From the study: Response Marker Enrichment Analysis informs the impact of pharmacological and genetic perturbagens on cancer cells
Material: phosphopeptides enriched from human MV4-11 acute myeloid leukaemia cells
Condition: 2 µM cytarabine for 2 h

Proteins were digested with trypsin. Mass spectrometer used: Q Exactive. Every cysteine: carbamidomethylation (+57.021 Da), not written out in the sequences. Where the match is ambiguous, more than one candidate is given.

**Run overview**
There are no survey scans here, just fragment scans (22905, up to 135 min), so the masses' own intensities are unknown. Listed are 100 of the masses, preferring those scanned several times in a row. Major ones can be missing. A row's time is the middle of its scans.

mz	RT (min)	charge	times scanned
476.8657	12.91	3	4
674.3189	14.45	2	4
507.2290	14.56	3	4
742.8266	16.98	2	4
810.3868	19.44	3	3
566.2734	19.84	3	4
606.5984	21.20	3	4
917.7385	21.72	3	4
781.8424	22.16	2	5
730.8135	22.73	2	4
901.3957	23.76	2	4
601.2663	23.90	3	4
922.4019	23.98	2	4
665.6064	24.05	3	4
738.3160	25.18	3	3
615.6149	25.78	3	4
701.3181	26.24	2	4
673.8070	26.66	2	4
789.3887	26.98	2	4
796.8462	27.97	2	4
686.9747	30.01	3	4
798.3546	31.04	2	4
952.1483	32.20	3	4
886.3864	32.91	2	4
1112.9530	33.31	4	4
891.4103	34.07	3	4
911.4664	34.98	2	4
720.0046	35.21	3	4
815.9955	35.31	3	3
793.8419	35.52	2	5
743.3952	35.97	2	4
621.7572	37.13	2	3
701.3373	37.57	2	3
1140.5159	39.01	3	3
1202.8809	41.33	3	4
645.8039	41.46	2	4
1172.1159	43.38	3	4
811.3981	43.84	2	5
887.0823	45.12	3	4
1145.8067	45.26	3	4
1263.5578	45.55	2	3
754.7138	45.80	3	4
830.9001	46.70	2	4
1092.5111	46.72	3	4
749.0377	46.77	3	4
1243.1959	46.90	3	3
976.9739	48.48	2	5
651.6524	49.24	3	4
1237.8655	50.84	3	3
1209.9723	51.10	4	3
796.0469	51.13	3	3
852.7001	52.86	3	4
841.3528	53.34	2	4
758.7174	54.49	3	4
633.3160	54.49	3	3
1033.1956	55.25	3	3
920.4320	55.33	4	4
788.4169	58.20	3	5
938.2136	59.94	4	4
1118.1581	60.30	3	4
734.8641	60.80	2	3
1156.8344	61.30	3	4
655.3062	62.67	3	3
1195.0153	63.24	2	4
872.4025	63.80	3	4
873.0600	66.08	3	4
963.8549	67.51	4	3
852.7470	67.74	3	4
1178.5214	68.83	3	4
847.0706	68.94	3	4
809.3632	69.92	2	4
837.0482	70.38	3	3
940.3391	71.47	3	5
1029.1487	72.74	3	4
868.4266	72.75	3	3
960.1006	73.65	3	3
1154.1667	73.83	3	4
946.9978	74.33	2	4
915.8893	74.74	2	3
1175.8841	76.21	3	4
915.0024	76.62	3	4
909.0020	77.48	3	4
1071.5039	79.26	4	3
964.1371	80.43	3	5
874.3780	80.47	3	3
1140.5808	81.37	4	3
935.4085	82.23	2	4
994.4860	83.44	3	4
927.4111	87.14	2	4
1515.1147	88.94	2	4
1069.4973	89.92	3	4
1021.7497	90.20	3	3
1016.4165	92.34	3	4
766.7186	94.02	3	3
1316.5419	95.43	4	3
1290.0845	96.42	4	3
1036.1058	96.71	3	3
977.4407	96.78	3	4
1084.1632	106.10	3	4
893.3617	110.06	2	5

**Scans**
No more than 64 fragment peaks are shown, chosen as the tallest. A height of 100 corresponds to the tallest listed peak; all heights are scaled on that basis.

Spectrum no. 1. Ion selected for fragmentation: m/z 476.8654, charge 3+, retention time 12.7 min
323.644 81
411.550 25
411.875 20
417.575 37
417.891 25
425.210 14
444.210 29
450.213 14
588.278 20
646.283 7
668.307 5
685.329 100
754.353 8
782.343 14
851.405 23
Sequences that fit:
1) RRS(ph)PS(ph)PYYSR, probability 99%
Protein: Transformer-2 protein homolog beta (TRA2B, P62995) (or a close relative)
Assigned peaks: 323.644: b5-H3PO4²⁺, 425.210: y3, 444.210: precursor-H3PO4³⁺, 588.278: y4, 646.283: b5-H3PO4, 668.307: y5-NH3, 685.329: y5, 754.353: y6-H3PO4, 851.405: y7-H3PO4

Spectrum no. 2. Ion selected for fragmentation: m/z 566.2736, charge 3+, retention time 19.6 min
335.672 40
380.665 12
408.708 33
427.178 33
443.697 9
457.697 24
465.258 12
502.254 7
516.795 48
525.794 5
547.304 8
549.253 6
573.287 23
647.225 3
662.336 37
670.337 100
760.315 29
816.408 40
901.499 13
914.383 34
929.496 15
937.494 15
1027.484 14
Sequences that fit:
1) IHRAS(ph)DPGLPAEEPK, probability 90%
Protein: Multifunctional protein CAD (CAD, P27708)
Assigned peaks: 335.672: y6²⁺, 380.665: b6²⁺, 408.708: b8-H3PO4²⁺, 457.697: b8²⁺, 465.258: b9-H3PO4²⁺, 502.254: y4, 547.304: b5-H3PO4, 573.287: y5, 662.336: b6-H3PO4, 670.337: y6, 760.315: b6, 816.408: b8-H3PO4, 914.383: b8, 929.496: b9-H3PO4, 937.494: y9, 1027.484: b9

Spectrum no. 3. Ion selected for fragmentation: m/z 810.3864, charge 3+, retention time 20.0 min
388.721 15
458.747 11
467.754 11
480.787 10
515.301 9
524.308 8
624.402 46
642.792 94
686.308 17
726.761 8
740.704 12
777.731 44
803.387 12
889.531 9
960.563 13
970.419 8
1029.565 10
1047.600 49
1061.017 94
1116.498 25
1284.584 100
Sequences that fit:
1) LPPRQPTVASPAES(ph)DEENRQK, probability 90%
Protein: DNA-binding protein SATB1 (SATB1, Q01826)
Assigned peaks: 480.787: b9²⁺, 515.301: b10-H2O²⁺, 524.308: b10²⁺, 642.792: y11-H3PO4²⁺, 686.308: y12-H3PO4²⁺, 777.731: precursor-H3PO4³⁺, 889.531: b8, 960.563: b9, 1047.600: b10, 1061.017: y19-H3PO4²⁺, 1116.498: y9-H3PO4, 1284.584: y11-H3PO4

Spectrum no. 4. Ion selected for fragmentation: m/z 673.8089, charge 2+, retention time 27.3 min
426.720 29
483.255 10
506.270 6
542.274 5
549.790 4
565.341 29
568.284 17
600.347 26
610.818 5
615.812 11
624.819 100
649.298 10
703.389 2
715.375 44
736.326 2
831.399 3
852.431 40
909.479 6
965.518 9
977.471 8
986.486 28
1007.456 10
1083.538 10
Sequences that fit:
1) S(ph)VDIHDSIQPR, probability 99%
Protein: Brefeldin A-inhibited guanine nucleotide-exchange protein 1 (ARFGEF1, Q9Y6D6)
Assigned peaks: 426.720: y7²⁺, 600.347: y5, 624.819: precursor-H3PO4²⁺, 649.298: b6-H3PO4, 715.375: y6, 736.326: b7-H3PO4, 852.431: y7, 965.518: y8, 977.471: b9-H3PO4

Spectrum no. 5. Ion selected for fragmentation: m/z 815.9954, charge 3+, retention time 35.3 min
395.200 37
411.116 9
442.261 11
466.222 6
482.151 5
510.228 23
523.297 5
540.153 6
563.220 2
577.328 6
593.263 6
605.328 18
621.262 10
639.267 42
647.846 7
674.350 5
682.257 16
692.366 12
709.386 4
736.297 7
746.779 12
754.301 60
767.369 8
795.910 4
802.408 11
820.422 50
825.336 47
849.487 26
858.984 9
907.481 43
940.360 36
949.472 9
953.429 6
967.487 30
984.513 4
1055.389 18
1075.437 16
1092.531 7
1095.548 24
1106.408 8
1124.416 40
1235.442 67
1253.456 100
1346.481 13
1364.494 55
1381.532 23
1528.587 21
Sequences that fit:
1) KVVDYSQFQES(ph)DDADEDYGR, probability 99%
Protein: Nuclear ubiquitous casein and cyclin-dependent kinase substrate 1 (NUCKS1, Q9H1E3)
Assigned peaks: 395.200: y3, 442.261: b4, 510.228: y4, 605.328: b5, 621.262: y5-H2O, 639.267: y5, 674.350: b6-H2O, 692.366: b6, 736.297: y6-H2O, 754.301: y6, 802.408: b7-H2O, 820.422: b7, 825.336: y7, 940.360: y8, 949.472: b8-H2O, 967.487: b8, 1055.389: y9, 1095.548: b9, 1124.416: y10-H3PO4, 1253.456: y11-H3PO4, 1381.532: y12-H3PO4, 1528.587: y13-H3PO4

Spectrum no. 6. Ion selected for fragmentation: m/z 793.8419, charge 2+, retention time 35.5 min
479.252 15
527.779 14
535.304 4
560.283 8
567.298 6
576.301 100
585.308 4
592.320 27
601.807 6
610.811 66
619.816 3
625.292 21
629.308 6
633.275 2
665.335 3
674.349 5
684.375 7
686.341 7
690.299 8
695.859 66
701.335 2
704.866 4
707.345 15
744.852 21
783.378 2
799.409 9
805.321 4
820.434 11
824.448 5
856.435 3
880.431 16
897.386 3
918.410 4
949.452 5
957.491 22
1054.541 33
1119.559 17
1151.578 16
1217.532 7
Sequences that fit:
1) AVS(ph)PPHLDGPPS(ph)PR, probability 99%
Protein: Protein PML (PML, P29590)
Assigned peaks: 479.252: y9-H3PO4²⁺, 527.779: y10-H3PO4²⁺, 535.304: y5-H3PO4, 560.283: int. PPHLD, 576.301: y11-H3PO4²⁺, 592.320: y6-H3PO4, 625.292: y11²⁺, 633.275: y5, 684.375: b7-H3PO4, 690.299: y6, 707.345: y7-H3PO4, 744.852: precursor-H3PO4²⁺, 799.409: b8-H3PO4, 805.321: y7, 820.434: y8-H3PO4, 856.435: b9-H3PO4, 897.386: b8, 918.410: y8, 957.491: y9-H3PO4, 1054.541: y10-H3PO4, 1217.532: b12-H3PO4

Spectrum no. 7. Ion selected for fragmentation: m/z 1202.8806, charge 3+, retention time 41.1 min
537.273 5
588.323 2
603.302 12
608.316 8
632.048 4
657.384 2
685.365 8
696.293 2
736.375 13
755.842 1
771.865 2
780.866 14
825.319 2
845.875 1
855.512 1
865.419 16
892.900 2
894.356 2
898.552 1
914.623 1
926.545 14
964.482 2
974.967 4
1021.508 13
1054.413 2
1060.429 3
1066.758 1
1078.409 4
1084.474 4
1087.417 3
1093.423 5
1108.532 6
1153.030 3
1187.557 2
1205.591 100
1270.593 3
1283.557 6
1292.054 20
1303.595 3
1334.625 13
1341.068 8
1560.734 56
Sequences that fit:
1) KLPPPPPQAPPEEENES(ph)EPEEPSGVEGAAFQSR, probability 90%
Protein: Lysine-specific histone demethylase 1A (KDM1A, O60341)
Assigned peaks: 537.273: y4, 603.302: y12²⁺, 608.316: y5, 736.375: y7, 771.865: y15-H2O²⁺, 780.866: y15²⁺, 855.512: b8, 865.419: y8, 898.552: a9, 926.545: b9, 964.482: y9, 974.967: b18-H3PO4²⁺, 1021.508: y10, 1108.532: y11, 1205.591: y12, 1292.054: y24-H3PO4²⁺, 1334.625: y13, 1341.068: y24²⁺, 1560.734: y15

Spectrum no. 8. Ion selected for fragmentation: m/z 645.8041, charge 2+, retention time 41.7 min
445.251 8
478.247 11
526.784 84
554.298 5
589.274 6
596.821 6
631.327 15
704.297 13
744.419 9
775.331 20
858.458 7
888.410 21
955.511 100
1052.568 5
Sequences that fit:
1) S(ph)APPNLWAAQR, probability 99%
Protein: Bcl2-associated agonist of cell death (BAD, Q92934)
Assigned peaks: 445.251: y4, 526.784: y9²⁺, 596.821: precursor-H3PO4²⁺, 631.327: y5, 744.419: y6, 858.458: y7, 955.511: y8, 1052.568: y9

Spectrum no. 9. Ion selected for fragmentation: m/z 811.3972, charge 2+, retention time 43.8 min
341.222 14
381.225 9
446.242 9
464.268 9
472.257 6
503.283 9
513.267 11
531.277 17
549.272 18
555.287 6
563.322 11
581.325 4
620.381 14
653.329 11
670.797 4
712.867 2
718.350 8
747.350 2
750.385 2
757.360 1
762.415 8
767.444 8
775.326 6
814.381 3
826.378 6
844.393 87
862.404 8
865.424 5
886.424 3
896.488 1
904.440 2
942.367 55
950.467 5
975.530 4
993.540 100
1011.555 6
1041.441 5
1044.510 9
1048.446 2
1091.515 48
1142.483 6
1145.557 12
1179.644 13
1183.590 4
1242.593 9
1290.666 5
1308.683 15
Sequences that fit:
1) SKESVPEFPLS(ph)PPK, probability 99%
Protein: Stathmin (STMN1, P16949)
Assigned peaks: 341.222: y3, 503.283: a5, 513.267: b5-H2O, 531.277: b5, 549.272: b10-NH3²⁺, 620.381: y6-H3PO4, 718.350: y6, 757.360: b7, 762.415: precursor-H3PO4²⁺, 767.444: y7-H3PO4, 865.424: y7, 886.424: b8-H2O, 896.488: y8-H3PO4, 904.440: b8, 993.540: y9-H3PO4, 1091.515: y9, 1179.644: y11-H3PO4, 1183.590: b11-H3PO4, 1308.683: y12-H3PO4

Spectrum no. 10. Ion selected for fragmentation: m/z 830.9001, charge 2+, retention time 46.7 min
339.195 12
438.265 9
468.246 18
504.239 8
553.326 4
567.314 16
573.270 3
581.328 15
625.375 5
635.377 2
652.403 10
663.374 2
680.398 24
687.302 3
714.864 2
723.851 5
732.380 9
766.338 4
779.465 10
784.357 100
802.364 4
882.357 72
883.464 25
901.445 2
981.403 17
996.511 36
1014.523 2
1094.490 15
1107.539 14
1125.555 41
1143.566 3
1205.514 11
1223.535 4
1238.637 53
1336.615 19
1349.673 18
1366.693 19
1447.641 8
Sequences that fit:
1) VPQLEIVPNS(ph)AEER, probability 99%
Protein: Alpha-S1-casein (CSN1S1, P02662, Bos taurus), a common contaminant
Assigned peaks: 468.246: int. PQLE, 504.239: y4, 567.314: b5, 581.328: int. PQLEI, 652.403: a6, 663.374: b6-NH3, 680.398: b6, 687.302: y6-H3PO4, 732.380: y13-H3PO4²⁺, 779.465: b7, 784.357: y7-H3PO4, 981.403: y8, 996.511: y9-H3PO4, 1094.490: y9, 1125.555: y10-H3PO4, 1205.514: y10-H2O, 1223.535: y10, 1238.637: y11-H3PO4, 1336.615: y11, 1366.693: y12-H3PO4, 1447.641: y12-NH3

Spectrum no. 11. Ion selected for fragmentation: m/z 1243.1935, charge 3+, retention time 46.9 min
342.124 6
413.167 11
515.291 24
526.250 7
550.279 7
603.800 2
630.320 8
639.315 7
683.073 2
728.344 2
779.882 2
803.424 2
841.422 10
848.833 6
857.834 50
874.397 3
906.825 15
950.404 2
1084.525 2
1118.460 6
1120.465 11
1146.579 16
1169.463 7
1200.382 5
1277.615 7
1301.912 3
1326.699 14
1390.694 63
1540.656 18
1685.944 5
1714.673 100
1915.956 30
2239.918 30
Sequences that fit:
1) MLPHAPGVQM(ox)QAIPEDAIPEES(ph)GDEDEDDPDKR, probability 90%
Protein: Histone deacetylase 1 (HDAC1, Q13547)
Assigned peaks: 413.167: int. PEDA, 515.291: y4, 526.250: int. PEDAI, 550.279: b5, 603.800: b11²⁺, 630.320: y5, 639.315: b12²⁺, 803.424: b8, 857.834: y15-H3PO4²⁺, 874.397: y7, 906.825: y15²⁺, 1118.460: y9, 1120.465: y20-H3PO4²⁺, 1169.463: y20²⁺, 1277.615: b12, 1326.699: b13-CH4SO, 1390.694: b13, 1540.656: b28-H2O²⁺, 1714.673: y15-H3PO4, 1915.956: b18, 2239.918: y20-H3PO4

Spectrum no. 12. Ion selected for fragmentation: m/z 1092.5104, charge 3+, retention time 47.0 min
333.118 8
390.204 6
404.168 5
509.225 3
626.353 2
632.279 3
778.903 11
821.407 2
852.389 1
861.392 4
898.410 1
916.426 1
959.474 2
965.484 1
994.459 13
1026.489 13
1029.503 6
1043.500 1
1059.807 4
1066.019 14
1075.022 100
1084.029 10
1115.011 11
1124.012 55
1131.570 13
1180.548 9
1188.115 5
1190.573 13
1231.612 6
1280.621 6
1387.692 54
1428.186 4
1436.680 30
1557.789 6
Sequences that fit:
1) M(ox)GQAPSQSLLPPAQDQPRS(ph)PVPSAFSDQSR, probability 90%
Protein: Serine/arginine repetitive matrix protein 2 (SRRM2, Q9UQ35)
Assigned peaks: 333.118: b3, 390.204: y3, 404.168: b4, 626.353: int. PSQSLL, 861.392: y15-NH3²⁺, 898.410: b9-H2O, 916.426: b9, 994.459: y9, 1026.489: y19-H3PO4²⁺, 1029.503: b10, 1043.500: y29³⁺, 1075.022: y20-H3PO4²⁺, 1115.011: y20-H2O²⁺, 1124.012: y20²⁺, 1131.570: y21-H3PO4²⁺, 1180.548: y21²⁺, 1188.115: y22-H3PO4²⁺, 1190.573: y11, 1231.612: y23-H3PO4²⁺, 1280.621: y23²⁺, 1387.692: y26-H3PO4²⁺, 1428.186: y26-NH3²⁺, 1436.680: y26²⁺

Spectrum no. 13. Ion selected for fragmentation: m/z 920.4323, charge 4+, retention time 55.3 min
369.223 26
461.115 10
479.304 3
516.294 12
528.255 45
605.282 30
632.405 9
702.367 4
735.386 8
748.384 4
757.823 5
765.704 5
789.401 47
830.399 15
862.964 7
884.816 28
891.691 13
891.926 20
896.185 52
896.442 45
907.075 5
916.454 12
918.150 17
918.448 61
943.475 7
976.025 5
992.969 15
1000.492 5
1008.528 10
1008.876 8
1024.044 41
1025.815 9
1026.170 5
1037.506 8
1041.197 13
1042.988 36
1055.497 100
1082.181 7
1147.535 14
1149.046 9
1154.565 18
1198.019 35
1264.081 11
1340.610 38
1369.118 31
Sequences that fit:
1) RLS(ph)PAPQLGPSSDAHTSYYSESLVHESWFPPR, probability 90%
Protein: SUN domain-containing protein 2 (SUN2, Q9UH99)
Assigned peaks: 369.223: y3, 516.294: y4, 528.255: y8²⁺, 605.282: b5, 702.367: y5, 789.401: y6, 830.399: b7, 891.926: b17²⁺, 918.448: y7, 943.475: b8, 1000.492: b9, 1037.506: y8-H2O, 1042.988: y17²⁺, 1055.497: y8, 1154.565: y9, 1198.019: b22-NH3²⁺

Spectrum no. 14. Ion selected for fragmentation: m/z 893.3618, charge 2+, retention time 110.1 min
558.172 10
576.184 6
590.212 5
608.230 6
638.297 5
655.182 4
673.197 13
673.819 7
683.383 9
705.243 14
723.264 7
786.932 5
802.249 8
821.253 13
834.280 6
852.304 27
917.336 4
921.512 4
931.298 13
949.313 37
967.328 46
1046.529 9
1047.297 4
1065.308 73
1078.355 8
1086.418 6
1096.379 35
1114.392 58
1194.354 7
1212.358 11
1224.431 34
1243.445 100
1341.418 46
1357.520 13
Sequences that fit:
1) FFDS(ph)EDEDFEILSL, probability 90%
Protein: Cysteine protease ATG4B (ATG4B, Q9Y4P1)
Assigned peaks: 608.230: b5-H3PO4, 723.264: b6-H3PO4, 821.253: b6, 852.304: b7-H3PO4, 967.328: b8-H3PO4, 1047.297: b8-H2O, 1065.308: b8, 1114.392: b9-H3PO4, 1194.354: b9-H2O, 1212.358: b9, 1243.445: b10-H3PO4, 1341.418: b10

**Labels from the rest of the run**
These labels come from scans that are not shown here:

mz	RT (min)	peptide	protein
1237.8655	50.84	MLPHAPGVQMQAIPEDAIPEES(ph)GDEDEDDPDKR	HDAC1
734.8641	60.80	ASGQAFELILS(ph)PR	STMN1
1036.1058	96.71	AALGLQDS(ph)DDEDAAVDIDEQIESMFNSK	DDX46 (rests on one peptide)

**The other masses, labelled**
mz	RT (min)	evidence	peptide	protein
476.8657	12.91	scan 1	RRS(ph)PS(ph)PYYSR	TRA2B (or a close relative)
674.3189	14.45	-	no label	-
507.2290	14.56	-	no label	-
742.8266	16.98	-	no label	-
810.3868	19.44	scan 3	LPPRQPTVASPAES(ph)DEENRQK	SATB1
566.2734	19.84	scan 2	IHRAS(ph)DPGLPAEEPK	CAD
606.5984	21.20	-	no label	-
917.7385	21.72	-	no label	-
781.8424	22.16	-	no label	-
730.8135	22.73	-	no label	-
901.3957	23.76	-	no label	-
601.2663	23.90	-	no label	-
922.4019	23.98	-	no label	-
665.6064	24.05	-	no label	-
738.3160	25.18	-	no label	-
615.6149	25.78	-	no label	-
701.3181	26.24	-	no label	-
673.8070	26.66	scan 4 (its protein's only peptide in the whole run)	S(ph)VDIHDSIQPR	ARFGEF1 (rests on one peptide)
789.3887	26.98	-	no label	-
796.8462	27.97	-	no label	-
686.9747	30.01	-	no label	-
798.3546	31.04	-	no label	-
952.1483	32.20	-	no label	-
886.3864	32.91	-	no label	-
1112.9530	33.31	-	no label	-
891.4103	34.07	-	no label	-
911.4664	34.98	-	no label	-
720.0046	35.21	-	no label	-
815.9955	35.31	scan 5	KVVDYSQFQES(ph)DDADEDYGR	NUCKS1
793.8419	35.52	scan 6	AVS(ph)PPHLDGPPS(ph)PR	PML
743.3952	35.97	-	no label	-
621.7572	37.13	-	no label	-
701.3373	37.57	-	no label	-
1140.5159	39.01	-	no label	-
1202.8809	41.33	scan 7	KLPPPPPQAPPEEENES(ph)EPEEPSGVEGAAFQSR	KDM1A
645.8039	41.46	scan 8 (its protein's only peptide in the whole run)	S(ph)APPNLWAAQR	BAD (rests on one peptide)
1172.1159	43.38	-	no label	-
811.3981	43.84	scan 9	SKESVPEFPLS(ph)PPK	STMN1
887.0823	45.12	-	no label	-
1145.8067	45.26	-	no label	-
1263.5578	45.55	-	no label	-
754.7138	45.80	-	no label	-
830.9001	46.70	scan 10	VPQLEIVPNS(ph)AEER	CSN1S1 of Bos taurus, a contaminant
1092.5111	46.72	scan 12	M(ox)GQAPSQSLLPPAQDQPRS(ph)PVPSAFSDQSR	SRRM2
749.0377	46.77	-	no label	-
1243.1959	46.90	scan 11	MLPHAPGVQM(ox)QAIPEDAIPEES(ph)GDEDEDDPDKR	HDAC1
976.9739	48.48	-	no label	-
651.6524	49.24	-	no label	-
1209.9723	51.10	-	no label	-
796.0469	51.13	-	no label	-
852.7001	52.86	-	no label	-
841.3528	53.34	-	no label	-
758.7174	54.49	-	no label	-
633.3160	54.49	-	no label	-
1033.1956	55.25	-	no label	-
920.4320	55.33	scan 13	RLS(ph)PAPQLGPSSDAHTSYYSESLVHESWFPPR	SUN2
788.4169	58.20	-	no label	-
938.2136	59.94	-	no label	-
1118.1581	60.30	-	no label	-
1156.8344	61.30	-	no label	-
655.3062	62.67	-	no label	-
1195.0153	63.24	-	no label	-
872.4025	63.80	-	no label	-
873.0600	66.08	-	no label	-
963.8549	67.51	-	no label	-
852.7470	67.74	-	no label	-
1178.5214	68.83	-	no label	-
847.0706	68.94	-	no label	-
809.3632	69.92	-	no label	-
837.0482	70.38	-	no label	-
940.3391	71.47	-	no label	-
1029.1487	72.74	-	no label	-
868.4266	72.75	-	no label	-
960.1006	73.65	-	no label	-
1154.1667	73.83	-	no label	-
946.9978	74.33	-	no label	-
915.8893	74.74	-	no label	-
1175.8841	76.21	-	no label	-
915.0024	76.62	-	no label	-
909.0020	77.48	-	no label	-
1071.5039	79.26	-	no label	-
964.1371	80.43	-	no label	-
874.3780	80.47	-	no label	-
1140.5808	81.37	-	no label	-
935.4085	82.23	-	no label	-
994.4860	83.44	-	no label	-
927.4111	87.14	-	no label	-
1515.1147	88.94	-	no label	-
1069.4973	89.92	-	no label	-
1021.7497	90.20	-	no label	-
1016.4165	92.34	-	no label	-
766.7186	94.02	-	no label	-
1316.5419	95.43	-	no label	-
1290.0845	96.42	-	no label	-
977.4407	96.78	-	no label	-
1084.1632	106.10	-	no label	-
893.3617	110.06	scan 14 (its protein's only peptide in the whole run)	FFDS(ph)EDEDFEILSL	ATG4B (rests on one peptide)

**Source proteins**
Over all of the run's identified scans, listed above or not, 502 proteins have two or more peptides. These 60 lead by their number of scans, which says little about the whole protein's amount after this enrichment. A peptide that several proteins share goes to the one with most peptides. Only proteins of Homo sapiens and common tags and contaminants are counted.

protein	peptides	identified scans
Nucleophosmin (NPM1, P06748)	15	115
Serine/arginine repetitive matrix protein 2 (SRRM2, Q9UQ35)	39	108
Eukaryotic translation initiation factor 4E-binding protein 1 (EIF4EBP1, Q13541)	6	61
Lymphocyte-specific protein 1 (LSP1, P33241)	5	46
Transcription intermediary factor 1-beta (TRIM28, Q13263)	9	44
Prostaglandin E synthase 3 (PTGES3, Q15185)	4	36
Protein LSM14 homolog A (LSM14A, Q8ND56)	7	31
Heterogeneous nuclear ribonucleoprotein U (HNRNPU, Q00839)	10	30
Bcl-2-associated transcription factor 1 (BCLAF1, Q9NYF8)	9	30
Heat shock cognate 71 kDa protein (HSPA8, P11142)	6	29
La-related protein 1 (LARP1, Q6PKG0)	10	27
Serine/arginine repetitive matrix protein 1 (SRRM1, Q8IYB3)	12	25
Rho GTPase-activating protein 45 (ARHGAP45, Q92619)	7	25
Stathmin (STMN1, P16949)	4	25
Eukaryotic translation initiation factor 2 subunit 2 (EIF2S2, P20042)	4	23
CapZ-interacting protein (RCSD1, Q6JBY9)	8	22
Protein scribble homolog (SCRIB, Q14160)	8	22
Poly(rC)-binding protein 1 (PCBP1, Q15365)	4	21
Histone deacetylase 1 (HDAC1, Q13547)	2	20
Retinoblastoma-associated protein (RB1, P06400)	8	18
Chromosome alignment-maintaining phosphoprotein 1 (CHAMP1, Q96JM3)	6	18
Serine protease 1 (PRSS1, P00760, Bos taurus), a common contaminant	4	18
Rho guanine nucleotide exchange factor 2 (ARHGEF2, Q92974)	3	18
DNA topoisomerase 2-beta (TOP2B, Q02880)	8	17
Eukaryotic translation initiation factor 3 subunit J (EIF3J, O75822)	2	17
AT-rich interactive domain-containing protein 1A (ARID1A, O14497)	7	16
Interferon regulatory factor 2-binding protein 2 (IRF2BP2, Q7Z5L9)	7	16
Forkhead box protein K1 (FOXK1, P85037)	5	16
Actin, cytoplasmic 1 (ACTB, P60709) (or a close relative)	7	15
Bridging integrator 2 (BIN2, Q9UBW5)	7	15
Microtubule-associated protein 1S (MAP1S, Q66K74)	5	15
Nuclear ubiquitous casein and cyclin-dependent kinase substrate 1 (NUCKS1, Q9H1E3)	5	15
Extended synaptotagmin-2 (ESYT2, A0FGR8)	4	15
Alpha-S1-casein (CSN1S1, P02662, Bos taurus), a common contaminant	3	15
Reticulon-4 (RTN4, Q9NQC3)	2	15
Deoxynucleoside triphosphate triphosphohydrolase SAMHD1 (SAMHD1, Q9Y3Z3)	5	14
KH domain-containing, RNA-binding, signal transduction-associated protein 1 (KHDRBS1, Q07666)	2	14
Mitochondrial import receptor subunit TOM70 (TOMM70, O94826)	2	14
Zyxin (ZYX, Q15942)	7	13
Zinc finger C3HC-type protein 1 (ZC3HC1, Q86WB0)	6	13
Zinc finger CCCH domain-containing protein 4 (ZC3H4, Q9UPT8)	5	13
Ras GTPase-activating protein-binding protein 1 (G3BP1, Q13283)	2	13
Mediator of DNA damage checkpoint protein 1 (MDC1, Q14676)	7	12
Protein SON (SON, P18583)	7	12
ATP-binding cassette sub-family F member 1 (ABCF1, Q8NE71)	6	12
Rho guanine nucleotide exchange factor 18 (ARHGEF18, Q6ZSZ5)	6	12
Nucleoprotein TPR (TPR, P12270)	6	12
DNA replication licensing factor MCM2 (MCM2, P49736)	5	12
Large ribosomal subunit protein P2 (RPLP2, P05387)	4	12
Serine/threonine-protein kinase N1 (PKN1, Q16512)	4	12
Ribosomal protein S6 kinase alpha-1 (RPS6KA1, Q15418)	4	12
Elongation factor 1-beta (EEF1B2, P24534)	4	12
Lamina-associated polypeptide 2, isoform alpha (TMPO, P42166)	3	12
Ran-binding protein 3 (RANBP3, Q9H6Z4)	3	12
Histone H1.5 (H1-5, P16401)	2	12
E3 ubiquitin-protein ligase HUWE1 (HUWE1, Q7Z6Z7)	7	11
Protein transport protein Sec16A (SEC16A, O15027)	6	11
Protein capicua homolog (CIC, Q96RK0)	5	11
Eukaryotic translation initiation factor 4E-binding protein 2 (EIF4EBP2, Q13542)	3	11
Heterogeneous nuclear ribonucleoprotein K (HNRNPK, P61978)	3	11